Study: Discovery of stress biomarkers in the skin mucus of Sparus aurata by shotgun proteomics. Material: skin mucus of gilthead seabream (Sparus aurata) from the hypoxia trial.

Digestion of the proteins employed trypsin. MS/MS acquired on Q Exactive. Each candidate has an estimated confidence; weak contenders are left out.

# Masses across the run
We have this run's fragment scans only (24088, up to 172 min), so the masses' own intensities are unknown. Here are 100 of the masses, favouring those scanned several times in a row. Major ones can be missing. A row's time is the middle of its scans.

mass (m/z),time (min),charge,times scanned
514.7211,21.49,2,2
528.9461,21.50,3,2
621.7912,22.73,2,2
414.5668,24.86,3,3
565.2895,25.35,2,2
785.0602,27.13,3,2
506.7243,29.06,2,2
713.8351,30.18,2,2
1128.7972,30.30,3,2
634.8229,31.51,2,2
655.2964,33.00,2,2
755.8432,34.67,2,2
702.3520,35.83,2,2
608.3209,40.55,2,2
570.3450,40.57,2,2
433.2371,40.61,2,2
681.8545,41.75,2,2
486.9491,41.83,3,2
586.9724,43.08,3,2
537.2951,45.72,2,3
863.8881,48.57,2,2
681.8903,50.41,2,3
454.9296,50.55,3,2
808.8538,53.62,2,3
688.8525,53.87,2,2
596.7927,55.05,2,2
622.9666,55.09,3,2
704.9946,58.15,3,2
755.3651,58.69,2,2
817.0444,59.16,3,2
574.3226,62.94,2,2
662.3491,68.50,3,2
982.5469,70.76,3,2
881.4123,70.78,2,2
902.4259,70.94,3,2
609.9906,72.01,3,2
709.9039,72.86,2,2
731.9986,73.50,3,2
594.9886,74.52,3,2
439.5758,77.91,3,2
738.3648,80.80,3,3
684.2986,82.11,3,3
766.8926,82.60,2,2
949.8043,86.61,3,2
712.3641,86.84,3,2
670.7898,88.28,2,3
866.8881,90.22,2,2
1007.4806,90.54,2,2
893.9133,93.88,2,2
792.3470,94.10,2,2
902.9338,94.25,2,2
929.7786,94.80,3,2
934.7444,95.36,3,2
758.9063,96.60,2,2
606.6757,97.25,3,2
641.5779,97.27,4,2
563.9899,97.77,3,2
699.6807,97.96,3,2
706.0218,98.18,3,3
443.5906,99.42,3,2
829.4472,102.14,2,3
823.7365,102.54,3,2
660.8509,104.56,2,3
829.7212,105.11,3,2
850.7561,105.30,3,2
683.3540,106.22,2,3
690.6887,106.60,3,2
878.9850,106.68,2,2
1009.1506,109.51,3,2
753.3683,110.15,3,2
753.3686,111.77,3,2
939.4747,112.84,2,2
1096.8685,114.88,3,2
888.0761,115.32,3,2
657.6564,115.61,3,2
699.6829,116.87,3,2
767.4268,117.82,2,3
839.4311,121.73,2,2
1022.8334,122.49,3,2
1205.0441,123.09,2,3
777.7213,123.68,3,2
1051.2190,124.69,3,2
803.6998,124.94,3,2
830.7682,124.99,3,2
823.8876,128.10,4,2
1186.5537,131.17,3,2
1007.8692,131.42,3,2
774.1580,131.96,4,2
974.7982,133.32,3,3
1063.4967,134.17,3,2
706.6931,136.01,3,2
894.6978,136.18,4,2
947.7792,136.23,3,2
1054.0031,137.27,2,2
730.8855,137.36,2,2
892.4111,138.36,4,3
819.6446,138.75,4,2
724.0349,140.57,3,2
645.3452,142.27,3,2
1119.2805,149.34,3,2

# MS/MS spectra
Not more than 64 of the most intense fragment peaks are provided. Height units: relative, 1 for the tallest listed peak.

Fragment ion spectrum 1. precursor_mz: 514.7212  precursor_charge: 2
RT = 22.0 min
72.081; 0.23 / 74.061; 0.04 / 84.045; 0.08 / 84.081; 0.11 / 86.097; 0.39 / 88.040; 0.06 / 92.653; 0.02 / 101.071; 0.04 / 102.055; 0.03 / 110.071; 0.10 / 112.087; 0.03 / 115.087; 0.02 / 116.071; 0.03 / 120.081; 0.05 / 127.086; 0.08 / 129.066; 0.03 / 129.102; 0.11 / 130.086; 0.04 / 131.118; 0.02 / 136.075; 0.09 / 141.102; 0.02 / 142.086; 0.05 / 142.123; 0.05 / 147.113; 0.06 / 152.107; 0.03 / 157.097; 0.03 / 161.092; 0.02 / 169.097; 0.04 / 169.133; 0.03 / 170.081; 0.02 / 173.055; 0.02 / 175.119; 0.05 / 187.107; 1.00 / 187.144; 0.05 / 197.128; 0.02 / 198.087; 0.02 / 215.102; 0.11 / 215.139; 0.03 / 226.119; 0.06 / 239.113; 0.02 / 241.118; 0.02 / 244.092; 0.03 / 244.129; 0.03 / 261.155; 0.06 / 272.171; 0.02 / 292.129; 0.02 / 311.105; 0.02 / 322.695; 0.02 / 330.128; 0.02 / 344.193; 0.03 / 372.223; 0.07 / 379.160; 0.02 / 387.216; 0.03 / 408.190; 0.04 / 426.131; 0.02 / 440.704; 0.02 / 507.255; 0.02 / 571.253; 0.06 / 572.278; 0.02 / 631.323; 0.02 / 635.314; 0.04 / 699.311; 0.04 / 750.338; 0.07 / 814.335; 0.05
Identified fragments:
y1: 147.11
y2: 261.16
y3: 408.19
y4: 571.25
y6: 699.31
y7: 814.34
b2: 215.10
b3: 330.13
y1-H2O: 129.10
y1-NH3: 130.09
y2-NH3: 244.13
y3-CH4SO: 344.19
y4-CH4SO: 507.26
y6-CH4SO: 635.31
y7-CH4SO: 750.34
a1: 88.04
a2: 187.11
internal GA-CO: 101.07
internal GA: 129.07
internal DG: 173.06
internal DGA: 244.09
internal GAY: 292.13
internal YM[+15.9949]: 311.11
immonium V: 72.08
immonium K-NH3: 84.08
immonium Y: 136.08
Sequences that fit:
- DVDGAYM[+15.9949]NK (99%)

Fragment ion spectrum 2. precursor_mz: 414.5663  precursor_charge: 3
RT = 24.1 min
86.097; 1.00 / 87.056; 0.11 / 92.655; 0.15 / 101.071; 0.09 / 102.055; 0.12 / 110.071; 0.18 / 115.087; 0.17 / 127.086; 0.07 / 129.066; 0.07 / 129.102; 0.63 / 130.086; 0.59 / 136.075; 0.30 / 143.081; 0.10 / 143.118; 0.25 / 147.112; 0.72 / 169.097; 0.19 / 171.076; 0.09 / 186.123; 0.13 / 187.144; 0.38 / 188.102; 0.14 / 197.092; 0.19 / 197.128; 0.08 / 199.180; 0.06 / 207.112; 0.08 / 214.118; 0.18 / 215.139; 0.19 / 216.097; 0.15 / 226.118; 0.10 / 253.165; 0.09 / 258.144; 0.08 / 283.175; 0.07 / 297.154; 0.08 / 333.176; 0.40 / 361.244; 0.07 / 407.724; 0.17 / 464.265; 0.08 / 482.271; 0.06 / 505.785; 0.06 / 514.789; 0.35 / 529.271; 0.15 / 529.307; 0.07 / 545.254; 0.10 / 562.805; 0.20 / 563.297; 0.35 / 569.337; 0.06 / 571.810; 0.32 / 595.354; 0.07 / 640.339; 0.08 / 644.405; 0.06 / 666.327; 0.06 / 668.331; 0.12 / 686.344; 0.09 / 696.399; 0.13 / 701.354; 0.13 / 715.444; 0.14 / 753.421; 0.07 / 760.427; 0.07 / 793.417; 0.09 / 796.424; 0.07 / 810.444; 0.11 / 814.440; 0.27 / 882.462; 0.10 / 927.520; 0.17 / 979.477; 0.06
Identified fragments:
y1: 147.11
y3: 333.18
y5: 545.25
y6: 701.35
y7: 814.44
y7²⁺: 407.72
y8: 927.52
y8²⁺: 464.27
y9²⁺: 514.79
y10²⁺: 571.81
b2: 214.12
y1-H2O: 129.10
y1-NH3: 130.09
y2-H2O: 258.14
y7-H2O: 796.42
y9-H2O²⁺: 505.79
y10-H2O²⁺: 562.81
y10-NH3²⁺: 563.30
b2-NH3: 197.09
b3-H2O: 297.15
a2: 186.12
internal TL-CO: 187.14
internal NT-CO: 188.10
internal TL-H2O: 197.13
internal TL: 215.14
internal NT: 216.10
internal IRPD: 482.27
immonium L/I: 86.10
immonium N: 87.06
immonium E: 102.06
Sequences that fit:
- VNTLIRPDGEK (99%)

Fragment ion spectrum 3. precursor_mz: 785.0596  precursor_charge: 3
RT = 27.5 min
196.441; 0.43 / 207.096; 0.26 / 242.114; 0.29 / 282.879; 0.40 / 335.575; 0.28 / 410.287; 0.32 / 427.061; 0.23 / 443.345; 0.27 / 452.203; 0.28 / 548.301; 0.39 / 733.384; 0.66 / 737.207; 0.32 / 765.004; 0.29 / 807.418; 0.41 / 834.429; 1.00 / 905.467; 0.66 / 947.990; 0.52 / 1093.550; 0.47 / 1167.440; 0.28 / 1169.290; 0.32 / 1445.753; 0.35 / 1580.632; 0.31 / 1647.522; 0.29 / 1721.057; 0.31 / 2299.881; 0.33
Identified fragments:
y6: 548.30
y9: 733.38
y10: 834.43
y11: 905.47
y13: 1093.55
y17: 1445.75
Sequences that fit:
- ASSGSAM[+15.9949]ATKPGVVSTATGGATGSGVK (60%)

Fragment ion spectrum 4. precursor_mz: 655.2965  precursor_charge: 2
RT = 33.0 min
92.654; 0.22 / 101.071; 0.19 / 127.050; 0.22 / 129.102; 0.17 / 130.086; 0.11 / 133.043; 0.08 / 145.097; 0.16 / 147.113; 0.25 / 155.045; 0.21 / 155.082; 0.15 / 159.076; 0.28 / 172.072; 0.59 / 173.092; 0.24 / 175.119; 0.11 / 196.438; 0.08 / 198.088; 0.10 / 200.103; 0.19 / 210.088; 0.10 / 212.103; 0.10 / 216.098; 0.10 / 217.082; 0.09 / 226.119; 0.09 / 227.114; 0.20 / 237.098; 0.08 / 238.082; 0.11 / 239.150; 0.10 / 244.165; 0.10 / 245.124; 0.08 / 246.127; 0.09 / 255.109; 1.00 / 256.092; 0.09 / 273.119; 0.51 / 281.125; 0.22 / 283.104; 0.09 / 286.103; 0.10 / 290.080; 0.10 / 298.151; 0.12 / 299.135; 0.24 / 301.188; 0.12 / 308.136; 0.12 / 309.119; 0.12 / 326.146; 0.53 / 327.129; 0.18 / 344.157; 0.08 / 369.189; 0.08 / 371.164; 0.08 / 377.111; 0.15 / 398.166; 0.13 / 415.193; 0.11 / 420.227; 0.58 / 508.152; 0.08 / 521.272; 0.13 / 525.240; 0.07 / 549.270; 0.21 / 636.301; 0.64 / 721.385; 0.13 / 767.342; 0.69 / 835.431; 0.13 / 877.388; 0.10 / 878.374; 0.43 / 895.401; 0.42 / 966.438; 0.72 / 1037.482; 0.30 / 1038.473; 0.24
Identified fragments:
y1: 147.11
y3: 420.23
y4: 549.27
y5: 636.30
y6: 767.34
y7: 895.40
y8: 966.44
y9: 1037.48
b2: 172.07
b3: 273.12
b4: 344.16
b5: 415.19
y1-H2O: 129.10
y1-NH3: 130.09
y7-H2O: 877.39
y7-NH3: 878.37
b2-NH3: 155.05
b3-H2O: 255.11
b3-NH3: 256.09
b4-H2O: 326.15
b4-NH3: 327.13
b5-NH3: 398.17
b6-H2O: 525.24
a3: 245.12
internal TA-CO: 145.10
internal TA-H2O: 155.08
internal TA: 173.09
internal NT-H2O: 198.09
internal AQ: 200.10
internal NT: 216.10
internal SE: 217.08
internal EC[+57.0215]: 290.08
internal SEC[+57.0215]: 377.11
internal MSEC[+57.0215]: 508.15
immonium Q: 101.07
immonium C(cam): 133.04
Sequences that fit:
- GNTAAQMSEC[+57.0215]LK (99%)

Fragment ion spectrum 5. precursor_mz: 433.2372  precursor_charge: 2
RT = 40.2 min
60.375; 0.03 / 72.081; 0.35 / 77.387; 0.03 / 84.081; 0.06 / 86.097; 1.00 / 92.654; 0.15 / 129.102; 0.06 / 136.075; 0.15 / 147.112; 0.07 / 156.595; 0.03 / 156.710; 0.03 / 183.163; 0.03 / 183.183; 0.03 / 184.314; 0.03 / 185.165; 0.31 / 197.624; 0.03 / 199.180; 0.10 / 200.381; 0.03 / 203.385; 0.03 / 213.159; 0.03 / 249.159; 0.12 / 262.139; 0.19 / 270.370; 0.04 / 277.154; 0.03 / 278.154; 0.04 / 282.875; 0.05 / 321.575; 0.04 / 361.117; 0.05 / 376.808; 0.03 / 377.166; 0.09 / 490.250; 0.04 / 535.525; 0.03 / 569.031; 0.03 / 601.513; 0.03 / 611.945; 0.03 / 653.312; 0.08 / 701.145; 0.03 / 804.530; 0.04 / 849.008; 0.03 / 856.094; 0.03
Identified fragments:
y1: 147.11
y2: 262.14
y3: 377.17
y4: 490.25
y5: 653.31
b2: 213.16
y1-H2O: 129.10
a2: 185.17
internal IY-CO: 249.16
internal IY: 277.15
immonium V: 72.08
immonium K-NH3: 84.08
immonium L/I: 86.10
immonium Y: 136.08
Sequences that fit:
- VIYLDDK (99%)

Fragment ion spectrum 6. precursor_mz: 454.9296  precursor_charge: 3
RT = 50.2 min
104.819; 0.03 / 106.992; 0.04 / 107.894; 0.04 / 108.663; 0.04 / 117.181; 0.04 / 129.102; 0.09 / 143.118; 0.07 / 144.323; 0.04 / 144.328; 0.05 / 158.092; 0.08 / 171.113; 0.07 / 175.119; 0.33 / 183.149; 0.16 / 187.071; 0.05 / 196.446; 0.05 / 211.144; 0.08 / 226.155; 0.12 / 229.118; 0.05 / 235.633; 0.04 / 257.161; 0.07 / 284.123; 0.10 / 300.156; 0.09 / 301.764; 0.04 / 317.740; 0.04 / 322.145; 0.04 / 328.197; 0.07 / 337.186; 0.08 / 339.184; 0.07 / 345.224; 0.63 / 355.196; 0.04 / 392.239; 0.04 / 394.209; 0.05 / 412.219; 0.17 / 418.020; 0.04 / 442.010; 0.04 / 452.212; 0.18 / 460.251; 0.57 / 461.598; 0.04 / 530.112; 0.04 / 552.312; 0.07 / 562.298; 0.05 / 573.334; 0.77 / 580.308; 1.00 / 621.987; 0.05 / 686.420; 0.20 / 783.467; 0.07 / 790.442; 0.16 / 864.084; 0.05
Identified fragments:
y1: 175.12
y3: 345.22
y4: 460.25
y5: 573.33
y6: 686.42
y7: 783.47
y7²⁺: 392.24
b2: 226.16
b3: 355.20
b4: 412.22
b6: 580.31
b7²⁺: 339.18
b8: 790.44
y1-NH3: 158.09
y2-NH3: 257.16
y3-NH3: 328.20
b3-H2O: 337.19
b4-H2O: 394.21
b6-H2O: 562.30
a6: 552.31
internal AV-CO: 143.12
internal AV: 171.11
internal PI-CO: 183.15
internal EG: 187.07
internal PI: 211.14
internal ID: 229.12
internal PEG: 284.12
internal IDA: 300.16
internal PEGPA: 452.21
Sequences that fit:
- KPEGPAPIIDAVR (99%)

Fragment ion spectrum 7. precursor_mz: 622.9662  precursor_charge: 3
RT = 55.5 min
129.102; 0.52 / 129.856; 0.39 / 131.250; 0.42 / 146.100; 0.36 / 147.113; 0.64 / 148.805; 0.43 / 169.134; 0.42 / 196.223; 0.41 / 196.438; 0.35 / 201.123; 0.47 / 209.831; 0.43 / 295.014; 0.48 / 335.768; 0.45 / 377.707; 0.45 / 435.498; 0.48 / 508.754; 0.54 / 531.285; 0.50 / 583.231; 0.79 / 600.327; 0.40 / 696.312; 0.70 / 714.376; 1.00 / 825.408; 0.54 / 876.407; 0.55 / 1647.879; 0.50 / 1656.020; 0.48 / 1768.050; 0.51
Identified fragments:
y1: 147.11
y7: 714.38
b5: 583.23
b6: 696.31
y1-H2O: 129.10
y2-NH3: 201.12
y8-NH3: 825.41
b8-H2O: 876.41
Sequences that fit:
- GEMHQIPTMQNGPDLAK (90%)

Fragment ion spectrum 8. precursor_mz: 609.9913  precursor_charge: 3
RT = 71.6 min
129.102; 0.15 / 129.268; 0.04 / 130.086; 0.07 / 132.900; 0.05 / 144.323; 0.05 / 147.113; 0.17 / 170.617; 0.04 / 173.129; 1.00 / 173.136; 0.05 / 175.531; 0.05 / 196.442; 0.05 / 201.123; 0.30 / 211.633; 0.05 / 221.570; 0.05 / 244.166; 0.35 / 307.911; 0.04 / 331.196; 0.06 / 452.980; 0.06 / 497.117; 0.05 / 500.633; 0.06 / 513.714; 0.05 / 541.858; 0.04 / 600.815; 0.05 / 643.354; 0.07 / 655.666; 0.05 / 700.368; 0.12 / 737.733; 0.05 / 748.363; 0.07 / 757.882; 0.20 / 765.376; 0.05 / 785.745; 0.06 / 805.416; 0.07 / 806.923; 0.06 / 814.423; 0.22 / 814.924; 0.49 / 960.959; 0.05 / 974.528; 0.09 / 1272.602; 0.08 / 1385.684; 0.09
Identified fragments:
y1: 147.11
y2: 244.17
y3: 331.20
y12²⁺: 700.37
y13²⁺: 757.88
y14²⁺: 814.42
b2: 201.12
y1-H2O: 129.10
y1-NH3: 130.09
y14-H2O²⁺: 805.42
a2: 173.13
Sequences that fit:
- SLLDDNLRQSLNQSPK (90%)

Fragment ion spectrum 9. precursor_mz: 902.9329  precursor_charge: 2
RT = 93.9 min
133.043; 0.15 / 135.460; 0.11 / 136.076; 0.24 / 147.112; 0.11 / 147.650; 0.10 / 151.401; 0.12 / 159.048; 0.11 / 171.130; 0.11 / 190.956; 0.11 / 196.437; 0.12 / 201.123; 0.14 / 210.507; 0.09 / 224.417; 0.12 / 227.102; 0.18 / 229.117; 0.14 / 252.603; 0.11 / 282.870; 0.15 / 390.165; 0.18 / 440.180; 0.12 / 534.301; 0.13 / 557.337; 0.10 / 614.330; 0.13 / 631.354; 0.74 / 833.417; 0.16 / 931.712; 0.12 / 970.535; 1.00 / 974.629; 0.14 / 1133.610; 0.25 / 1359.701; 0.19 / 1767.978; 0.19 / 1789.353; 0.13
Identified fragments:
y4: 534.30
y5: 631.35
y8: 970.54
y11: 1359.70
b2: 229.12
y5-NH3: 614.33
a2: 201.12
internal PE: 227.10
internal PEY: 390.17
immonium C(cam): 133.04
immonium Y: 136.08
Sequences that fit:
- VEC[+57.0215]GPEYPELPPYVR (90%)

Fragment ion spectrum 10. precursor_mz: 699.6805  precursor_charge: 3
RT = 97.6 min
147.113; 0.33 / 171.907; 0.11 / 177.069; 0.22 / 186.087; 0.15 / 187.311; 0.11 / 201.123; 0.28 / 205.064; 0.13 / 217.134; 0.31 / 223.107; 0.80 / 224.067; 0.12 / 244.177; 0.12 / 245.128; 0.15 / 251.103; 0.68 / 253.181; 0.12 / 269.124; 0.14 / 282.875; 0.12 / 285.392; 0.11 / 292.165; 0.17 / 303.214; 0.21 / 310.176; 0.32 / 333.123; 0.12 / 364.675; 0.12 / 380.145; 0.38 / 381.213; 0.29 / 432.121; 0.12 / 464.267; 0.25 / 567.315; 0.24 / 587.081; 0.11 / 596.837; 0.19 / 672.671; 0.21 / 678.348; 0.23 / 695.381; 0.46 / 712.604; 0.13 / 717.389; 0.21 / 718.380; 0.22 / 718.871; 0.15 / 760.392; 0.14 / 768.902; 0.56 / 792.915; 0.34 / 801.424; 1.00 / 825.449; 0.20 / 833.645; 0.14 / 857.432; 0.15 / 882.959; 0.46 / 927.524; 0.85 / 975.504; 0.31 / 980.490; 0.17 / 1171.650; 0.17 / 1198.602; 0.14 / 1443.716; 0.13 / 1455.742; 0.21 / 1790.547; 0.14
Identified fragments:
y1: 147.11
y2: 310.18
y3: 381.21
y5: 567.32
y10²⁺: 596.84
y12²⁺: 718.38
y13²⁺: 768.90
y14²⁺: 825.45
y15²⁺: 882.96
y17²⁺: 975.50
b2: 205.06
b3: 333.12
y2-H2O: 292.17
y13-NH3²⁺: 760.39
b3-CH4SO: 269.12
a2: 177.07
p-CH4SO³⁺: 678.35
Sequences that fit:
- M[+15.9949]GQDLTNEERNLLSVAYK (99%)

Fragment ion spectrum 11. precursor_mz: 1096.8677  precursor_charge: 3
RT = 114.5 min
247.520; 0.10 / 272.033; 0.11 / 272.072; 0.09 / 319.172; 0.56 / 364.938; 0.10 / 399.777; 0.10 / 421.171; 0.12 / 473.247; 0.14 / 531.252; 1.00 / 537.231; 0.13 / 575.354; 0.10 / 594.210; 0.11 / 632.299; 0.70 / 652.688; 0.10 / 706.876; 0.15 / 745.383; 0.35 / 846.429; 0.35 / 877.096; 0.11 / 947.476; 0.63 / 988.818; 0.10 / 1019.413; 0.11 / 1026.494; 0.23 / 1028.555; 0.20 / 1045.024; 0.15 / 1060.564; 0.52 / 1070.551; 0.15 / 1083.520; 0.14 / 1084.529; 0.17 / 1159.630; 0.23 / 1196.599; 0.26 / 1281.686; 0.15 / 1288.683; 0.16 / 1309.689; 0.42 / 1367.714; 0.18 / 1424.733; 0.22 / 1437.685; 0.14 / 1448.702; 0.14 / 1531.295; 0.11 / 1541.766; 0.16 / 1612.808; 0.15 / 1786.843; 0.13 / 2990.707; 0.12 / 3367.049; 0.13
Identified fragments:
y3: 319.17
y5: 531.25
y6: 632.30
y7: 745.38
y8: 846.43
y9: 947.48
y10: 1060.56
y11: 1159.63
y12: 1288.68
y13: 1448.70
b4: 473.25
b9: 1026.49
b10: 1083.52
b11: 1196.60
b12: 1309.69
b14: 1541.77
b15: 1612.81
a12: 1281.69
b10 13C: 1084.53
Sequences that fit:
- TRTNPENNVGLITMANNC[+57.0215]EVLTTLTPDSGR (99%)

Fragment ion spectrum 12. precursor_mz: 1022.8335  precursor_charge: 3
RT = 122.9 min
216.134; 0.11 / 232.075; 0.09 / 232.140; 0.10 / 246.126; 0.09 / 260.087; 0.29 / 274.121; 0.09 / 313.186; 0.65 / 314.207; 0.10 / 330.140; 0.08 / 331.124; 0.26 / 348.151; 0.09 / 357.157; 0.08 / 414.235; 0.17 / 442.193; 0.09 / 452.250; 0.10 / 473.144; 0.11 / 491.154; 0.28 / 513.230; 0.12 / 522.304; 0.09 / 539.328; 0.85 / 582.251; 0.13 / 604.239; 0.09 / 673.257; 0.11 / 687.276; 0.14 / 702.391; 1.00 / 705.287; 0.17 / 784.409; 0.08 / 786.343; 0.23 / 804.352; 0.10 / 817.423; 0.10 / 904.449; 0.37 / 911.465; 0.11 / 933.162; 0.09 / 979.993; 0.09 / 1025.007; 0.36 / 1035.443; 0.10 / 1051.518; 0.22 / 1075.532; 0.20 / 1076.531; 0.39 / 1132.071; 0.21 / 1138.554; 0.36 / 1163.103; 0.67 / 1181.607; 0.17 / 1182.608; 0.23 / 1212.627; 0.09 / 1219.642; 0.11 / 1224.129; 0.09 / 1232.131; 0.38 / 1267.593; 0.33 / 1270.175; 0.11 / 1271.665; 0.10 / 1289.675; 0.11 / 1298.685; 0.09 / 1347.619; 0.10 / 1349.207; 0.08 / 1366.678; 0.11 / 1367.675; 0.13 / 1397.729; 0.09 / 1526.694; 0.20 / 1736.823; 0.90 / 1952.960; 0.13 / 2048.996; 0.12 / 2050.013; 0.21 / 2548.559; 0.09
Identified fragments:
y2: 232.14
y5: 539.33
y6: 702.39
y7: 817.42
y8: 904.45
y9: 1051.52
y10: 1138.55
y11: 1267.59
y13: 1526.69
y15: 1736.82
y18: 2049.00
y18²⁺: 1025.01
y19²⁺: 1075.53
y20²⁺: 1132.07
y21²⁺: 1181.61
y22²⁺: 1232.13
b3: 260.09
b4: 331.12
b5: 491.15
b6: 604.24
b7: 705.29
b8: 804.35
y5-NH3: 522.30
b5-H2O: 473.14
b7-H2O: 687.28
b8-H2O: 786.34
internal SK: 216.13
internal AC[+57.0215]: 232.08
internal C[+57.0215]I-CO: 246.13
internal C[+57.0215]I: 274.12
internal PSK: 313.19
internal ITV: 314.21
internal TPSK: 414.24
y18 13C: 2050.01
Sequences that fit:
- SGDAC[+57.0215]ITVLTPSKPLC[+57.0215]VESFSDYPPLGR (99%)

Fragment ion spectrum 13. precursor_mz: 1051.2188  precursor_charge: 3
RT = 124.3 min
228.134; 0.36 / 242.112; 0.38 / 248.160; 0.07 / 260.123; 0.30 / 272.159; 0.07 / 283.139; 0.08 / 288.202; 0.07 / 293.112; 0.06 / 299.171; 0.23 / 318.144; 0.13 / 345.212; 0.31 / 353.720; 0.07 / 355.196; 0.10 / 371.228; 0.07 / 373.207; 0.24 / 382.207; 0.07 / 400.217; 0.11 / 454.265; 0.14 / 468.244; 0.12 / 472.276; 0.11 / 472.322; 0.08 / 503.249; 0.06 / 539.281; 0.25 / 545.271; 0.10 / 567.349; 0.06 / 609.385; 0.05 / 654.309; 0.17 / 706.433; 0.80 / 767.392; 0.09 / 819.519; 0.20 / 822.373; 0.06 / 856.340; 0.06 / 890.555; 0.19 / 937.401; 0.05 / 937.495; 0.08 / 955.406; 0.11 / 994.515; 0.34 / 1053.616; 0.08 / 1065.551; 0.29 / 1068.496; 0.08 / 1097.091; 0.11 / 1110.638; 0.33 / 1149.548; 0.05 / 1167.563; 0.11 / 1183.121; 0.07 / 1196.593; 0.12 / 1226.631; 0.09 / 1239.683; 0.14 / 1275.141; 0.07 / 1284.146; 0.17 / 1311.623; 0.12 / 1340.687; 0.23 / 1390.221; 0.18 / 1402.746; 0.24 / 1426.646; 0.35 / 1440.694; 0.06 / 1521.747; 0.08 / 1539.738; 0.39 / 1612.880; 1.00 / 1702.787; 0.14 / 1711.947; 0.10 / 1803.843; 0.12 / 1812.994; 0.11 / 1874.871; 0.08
Identified fragments:
y2: 288.20
y4: 472.32
y5: 609.39
y6: 706.43
y6²⁺: 353.72
y7: 819.52
y8: 890.56
y9: 1053.62
y10: 1110.64
y11: 1239.68
y12: 1402.75
y14: 1612.88
y15: 1711.95
y16: 1812.99
y20²⁺: 1097.09
y22²⁺: 1183.12
y23²⁺: 1226.63
y24²⁺: 1284.15
y26²⁺: 1390.22
b3: 260.12
b4: 373.21
b5: 472.28
b15: 1440.69
y24-H2O²⁺: 1275.14
b3-H2O: 242.11
b4-H2O: 355.20
b5-H2O: 454.27
b6-H2O: 567.35
b16-H2O: 1521.75
a4: 345.21
internal TGI: 272.16
internal YE: 293.11
internal TGIV: 371.23
internal PIYE: 503.25
Sequences that fit:
- TTGIVLDSGDGVSHTVPIYEGYALPHAILR (99%)

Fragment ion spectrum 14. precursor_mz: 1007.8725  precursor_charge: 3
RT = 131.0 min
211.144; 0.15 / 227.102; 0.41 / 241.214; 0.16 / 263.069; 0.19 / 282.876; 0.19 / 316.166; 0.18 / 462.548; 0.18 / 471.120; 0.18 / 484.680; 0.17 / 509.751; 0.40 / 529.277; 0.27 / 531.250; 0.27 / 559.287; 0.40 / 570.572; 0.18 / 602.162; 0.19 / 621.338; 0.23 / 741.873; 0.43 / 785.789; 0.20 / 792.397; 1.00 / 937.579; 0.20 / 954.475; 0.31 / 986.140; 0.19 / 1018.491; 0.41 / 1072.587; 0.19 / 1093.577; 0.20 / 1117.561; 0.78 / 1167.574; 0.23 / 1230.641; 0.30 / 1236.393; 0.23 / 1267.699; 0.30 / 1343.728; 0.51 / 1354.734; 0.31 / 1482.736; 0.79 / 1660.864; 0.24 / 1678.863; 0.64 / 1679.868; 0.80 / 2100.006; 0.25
Identified fragments:
y10: 954.48
y12: 1167.57
y15: 1482.74
y15²⁺: 741.87
y17: 1678.86
b6: 621.34
b8: 792.40
b10: 1018.49
b10²⁺: 509.75
b11: 1117.56
b11²⁺: 559.29
b12: 1230.64
b13: 1343.73
y17-H2O: 1660.86
internal LP: 211.14
internal PE: 227.10
internal PAF: 316.17
internal PAFNV: 529.28
y17 13C: 1679.87
Sequences that fit:
- HIADLAGNPEVILPVPAFNVINGGSHAGNK (90%)

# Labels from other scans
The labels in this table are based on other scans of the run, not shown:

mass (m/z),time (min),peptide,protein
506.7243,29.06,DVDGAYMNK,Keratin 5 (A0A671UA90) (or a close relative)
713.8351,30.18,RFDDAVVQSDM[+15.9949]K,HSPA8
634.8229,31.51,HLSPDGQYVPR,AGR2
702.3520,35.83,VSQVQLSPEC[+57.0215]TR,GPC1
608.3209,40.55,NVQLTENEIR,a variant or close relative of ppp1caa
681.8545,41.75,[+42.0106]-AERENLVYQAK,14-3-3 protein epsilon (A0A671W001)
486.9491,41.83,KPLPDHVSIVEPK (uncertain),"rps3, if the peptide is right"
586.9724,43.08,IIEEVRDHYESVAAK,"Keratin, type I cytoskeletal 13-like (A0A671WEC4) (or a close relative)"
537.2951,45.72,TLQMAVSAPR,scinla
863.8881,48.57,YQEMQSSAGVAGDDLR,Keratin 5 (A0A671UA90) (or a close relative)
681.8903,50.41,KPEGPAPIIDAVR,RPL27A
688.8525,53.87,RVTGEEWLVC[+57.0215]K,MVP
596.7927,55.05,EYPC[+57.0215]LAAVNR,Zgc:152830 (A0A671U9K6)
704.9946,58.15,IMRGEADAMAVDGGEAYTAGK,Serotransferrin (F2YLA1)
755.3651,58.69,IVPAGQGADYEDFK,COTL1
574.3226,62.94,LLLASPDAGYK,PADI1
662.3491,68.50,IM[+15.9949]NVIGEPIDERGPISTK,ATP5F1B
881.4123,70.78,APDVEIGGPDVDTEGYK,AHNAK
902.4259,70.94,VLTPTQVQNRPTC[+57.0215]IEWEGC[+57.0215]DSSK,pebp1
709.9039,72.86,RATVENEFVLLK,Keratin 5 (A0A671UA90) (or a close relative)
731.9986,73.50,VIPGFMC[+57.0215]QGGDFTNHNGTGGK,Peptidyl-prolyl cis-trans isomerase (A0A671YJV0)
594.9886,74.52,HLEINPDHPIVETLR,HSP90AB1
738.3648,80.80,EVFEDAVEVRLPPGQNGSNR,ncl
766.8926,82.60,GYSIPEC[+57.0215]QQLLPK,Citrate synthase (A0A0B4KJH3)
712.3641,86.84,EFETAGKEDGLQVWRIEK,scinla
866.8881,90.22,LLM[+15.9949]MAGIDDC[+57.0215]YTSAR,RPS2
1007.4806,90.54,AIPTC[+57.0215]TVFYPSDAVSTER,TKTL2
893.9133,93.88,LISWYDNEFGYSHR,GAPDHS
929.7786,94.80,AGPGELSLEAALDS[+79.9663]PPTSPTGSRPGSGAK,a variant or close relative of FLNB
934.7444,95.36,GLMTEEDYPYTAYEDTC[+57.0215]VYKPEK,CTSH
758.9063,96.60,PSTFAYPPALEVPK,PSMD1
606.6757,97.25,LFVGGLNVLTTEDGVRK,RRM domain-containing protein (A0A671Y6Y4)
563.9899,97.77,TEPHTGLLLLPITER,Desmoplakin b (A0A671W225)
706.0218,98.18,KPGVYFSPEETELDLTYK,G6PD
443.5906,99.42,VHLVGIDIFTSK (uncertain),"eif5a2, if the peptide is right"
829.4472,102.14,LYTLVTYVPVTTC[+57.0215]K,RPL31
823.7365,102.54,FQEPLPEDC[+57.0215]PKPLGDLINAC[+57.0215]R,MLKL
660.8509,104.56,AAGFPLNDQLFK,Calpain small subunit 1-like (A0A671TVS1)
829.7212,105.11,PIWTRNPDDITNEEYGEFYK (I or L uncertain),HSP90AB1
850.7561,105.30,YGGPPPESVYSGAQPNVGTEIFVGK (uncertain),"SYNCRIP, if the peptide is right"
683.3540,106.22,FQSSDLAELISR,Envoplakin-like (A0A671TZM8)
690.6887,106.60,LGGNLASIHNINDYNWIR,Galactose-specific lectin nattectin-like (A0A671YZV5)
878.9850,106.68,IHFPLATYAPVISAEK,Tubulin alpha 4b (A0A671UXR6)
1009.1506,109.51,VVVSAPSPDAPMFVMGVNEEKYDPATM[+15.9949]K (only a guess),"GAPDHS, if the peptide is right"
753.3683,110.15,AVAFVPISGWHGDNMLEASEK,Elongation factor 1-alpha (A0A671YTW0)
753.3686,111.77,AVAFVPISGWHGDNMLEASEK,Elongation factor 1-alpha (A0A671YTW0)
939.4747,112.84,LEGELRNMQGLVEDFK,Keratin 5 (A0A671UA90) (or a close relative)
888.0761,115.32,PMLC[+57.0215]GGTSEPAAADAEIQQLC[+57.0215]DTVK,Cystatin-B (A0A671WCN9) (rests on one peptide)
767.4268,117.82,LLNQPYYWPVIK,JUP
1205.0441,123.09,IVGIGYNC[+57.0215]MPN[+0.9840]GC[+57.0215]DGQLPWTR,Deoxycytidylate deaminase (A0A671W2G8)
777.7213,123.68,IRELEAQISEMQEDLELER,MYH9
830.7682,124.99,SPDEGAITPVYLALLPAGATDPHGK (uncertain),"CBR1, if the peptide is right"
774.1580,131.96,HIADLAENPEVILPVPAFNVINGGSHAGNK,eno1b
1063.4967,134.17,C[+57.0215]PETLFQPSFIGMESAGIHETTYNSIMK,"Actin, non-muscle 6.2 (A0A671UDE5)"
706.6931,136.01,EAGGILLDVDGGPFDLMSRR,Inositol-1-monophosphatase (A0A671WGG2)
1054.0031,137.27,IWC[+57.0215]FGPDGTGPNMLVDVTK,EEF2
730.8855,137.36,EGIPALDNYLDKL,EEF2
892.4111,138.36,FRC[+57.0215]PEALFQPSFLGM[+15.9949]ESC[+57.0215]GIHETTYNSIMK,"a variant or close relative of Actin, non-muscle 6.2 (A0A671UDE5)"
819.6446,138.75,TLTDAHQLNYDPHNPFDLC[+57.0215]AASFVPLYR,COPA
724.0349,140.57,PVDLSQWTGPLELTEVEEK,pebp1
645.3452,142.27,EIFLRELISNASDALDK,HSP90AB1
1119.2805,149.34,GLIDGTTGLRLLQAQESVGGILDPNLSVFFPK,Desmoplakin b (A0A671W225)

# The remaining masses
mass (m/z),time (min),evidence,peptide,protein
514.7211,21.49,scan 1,DVDGAYM[+15.9949]NK,Keratin 5 (A0A671UA90) (or a close relative)
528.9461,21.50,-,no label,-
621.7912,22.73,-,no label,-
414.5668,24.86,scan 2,VNTLIRPDGEK,RPL23A
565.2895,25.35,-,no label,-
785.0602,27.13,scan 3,ASSGSAM[+15.9949]ATKPGVVSTATGGATGSGVK (uncertain),"cast, if the peptide is right"
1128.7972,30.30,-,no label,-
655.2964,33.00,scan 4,GNTAAQMSEC[+57.0215]LK,a variant or close relative of Serpin B6 (A0A671Z396)
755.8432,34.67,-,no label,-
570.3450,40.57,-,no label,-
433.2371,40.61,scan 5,VIYLDDK,Deoxycytidylate deaminase (A0A671W2G8)
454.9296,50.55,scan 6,KPEGPAPIIDAVR,RPL27A
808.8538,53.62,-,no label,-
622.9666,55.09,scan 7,GEMHQIPTMQNGPDLAK,BCAT2
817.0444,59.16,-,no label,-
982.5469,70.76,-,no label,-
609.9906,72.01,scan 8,SLLDDNLRQSLNQSPK,Desmoplakin b (A0A671W225)
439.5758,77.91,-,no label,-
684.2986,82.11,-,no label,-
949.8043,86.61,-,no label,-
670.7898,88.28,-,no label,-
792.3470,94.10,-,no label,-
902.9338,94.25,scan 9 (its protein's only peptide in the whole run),VEC[+57.0215]GPEYPELPPYVR,Ubiquitin-conjugating enzyme E2 variant 1 (A0A671UAJ3) (rests on one peptide)
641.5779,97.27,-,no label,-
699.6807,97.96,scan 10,M[+15.9949]GQDLTNEERNLLSVAYK,ywhaq
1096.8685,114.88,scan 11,TRTNPENNVGLITMANNC[+57.0215]EVLTTLTPDSGR,a variant or close relative of PSMD4
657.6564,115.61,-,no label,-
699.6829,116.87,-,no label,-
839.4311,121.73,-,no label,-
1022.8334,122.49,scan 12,SGDAC[+57.0215]ITVLTPSKPLC[+57.0215]VESFSDYPPLGR,Elongation factor 1-alpha (A0A671YTW0)
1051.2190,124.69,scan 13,TTGIVLDSGDGVSHTVPIYEGYALPHAILR,"Actin, non-muscle 6.2 (A0A671UDE5)"
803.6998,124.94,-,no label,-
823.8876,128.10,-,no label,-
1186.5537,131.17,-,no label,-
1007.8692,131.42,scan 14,HIADLAGNPEVILPVPAFNVINGGSHAGNK,ENO1
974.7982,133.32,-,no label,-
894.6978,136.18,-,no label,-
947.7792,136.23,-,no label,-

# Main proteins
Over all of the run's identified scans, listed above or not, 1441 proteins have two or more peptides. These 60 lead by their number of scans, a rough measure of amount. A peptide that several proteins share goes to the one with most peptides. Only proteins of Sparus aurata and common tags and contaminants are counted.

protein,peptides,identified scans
"Actin, non-muscle 6.2 (LOC115581364, A0A671UDE5)",40,399
"Desmoplakin b (LOC115591463, A0A671W225)",174,261
"Scinderin like a (scinla, A0A671V0U3)",41,162
"AHNAK nucleoprotein (AHNAK, A0A671VWS5)",125,160
"Filamin B (FLNB, A0A671XU40)",94,135
"Myosin-9 (MYH9, A0A671YF98)",76,129
"Periplakin (PPL, A0A671V0I1)",81,127
"Glyceraldehyde-3-phosphate dehydrogenase (GAPDHS, A0A671WFH9)",23,112
"Keratin 5 (LOC115584555, A0A671UA90)",39,106
VWFD domain-containing protein (A0A671UB16),38,95
"Deoxycytidylate deaminase (LOC115581070, A0A671W2G8)",14,76
"Myosin-9 (MYH9, A0A671YFK1)",47,70
"Heat shock protein 8 (HSPA8, A0A671U983)",39,70
"Elongation factor 2 (EEF2, A0A671UK57)",35,70
"Filamin A (flna, A0A671TL89)",57,69
"Envoplakin a (evpla, A0A671YGU6)",52,69
"Elongation factor 1-alpha (LOC115578801, A0A671YTW0)",18,69
"Serotransferrin (Tf, F2YLA1)",31,65
"Scinderin like b (scinlb, A0A671XSP4)",29,63
"Plectin b (LOC115567390, A0A671WSJ2)",51,60
Tubulin beta chain (A0A671YHJ9),18,58
"Keratin, type I cytoskeletal 13-like (LOC115575999, A0A671WEC4)",38,57
"Actinin alpha 4 (ACTN4, A0A671WKF9)",28,57
Uncharacterized protein (A0A671UBK6),20,57
EF-hand domain-containing protein (A0A671W847),10,55
"Heat shock protein 90, alpha (cytosolic), class B member 1 (HSP90AB1, A0A671UEE4)",34,54
"E1 ubiquitin-activating enzyme (uba1, A0A671UQN0)",29,50
"Bifunctional glutamate/proline--tRNA ligase (EPRS1, A0A671YUF6)",32,49
"Calpastatin (cast, A0A671UB68)",30,46
"Protein disulfide-isomerase (PDIA3, A0A671XUZ4)",25,46
"Junction plakoglobin a (JUP, A0A671TTF4)",25,45
"Myosin-10-like (myh14, A0A671X426)",37,43
"Transitional endoplasmic reticulum ATPase (VCP, A0A671VWG5)",30,43
"ATP synthase subunit beta (ATP5F1B, A0A671YXY2)",21,42
"14-3-3 domain-containing protein (ywhaz, A0A671TNW1)",16,42
"Glutathione S-transferase rho (LOC115579343, A0A671U158)",10,42
"Transketolase (TKTL2, A0A671UQV0)",23,41
"Tubulin alpha 4b (LOC115585223, A0A671UXR6)",23,40
"Inositol-1-monophosphatase (LOC115570187, A0A671WGG2)",16,40
"14-3-3 domain-containing protein (ywhaq, A0A671YNB7)",10,40
"Fc gamma binding protein (FCGBP, A0A671TVG4)",33,39
"Protein disulfide-isomerase (P4HB, A0A671TLY7)",25,39
"Apolipoprotein A-I (apoa1, O42175)",20,39
VWFD domain-containing protein (A0A671WTC0),26,37
"WD repeat domain 1 (WDR1, A0A671UFW9)",24,36
"phosphopyruvate hydratase (eno1b, A0A671XLL4)",19,35
"Talin 1 (TLN1, A0A671YKR0)",31,34
"Envoplakin-like (LOC115575925, A0A671U1Y1)",28,33
"Kinectin 1 (KTN1, A0A671USY5)",26,33
"Plakophilin 1 (PKP1, A0A671YI06)",26,33
"Actinin, alpha 1 (ACTN1, A0A671YEA6)",22,33
"Pyruvate kinase (PKM, A0A671VT28)",20,33
"Major vault protein (MVP, A0A671WGR6)",26,32
"Adenylyl cyclase-associated protein (CAP1, A0A671U7N5)",18,32
"Calpain-2 catalytic subunit (CAPN2, A0A671TE09)",18,32
"Envoplakin-like (LOC115575925, A0A671TZM8)",22,31
"Endoplasmic reticulum chaperone BIP (HSPA5, A0A671V0X6)",19,31
"Endoplasmin (HSP90B1, A0A671XH81)",30,30
"Complement C3-like (LOC115582874, A0A671YQN5)",26,30
"Keratin 4 (LOC115583917, A0A671XAX9)",20,30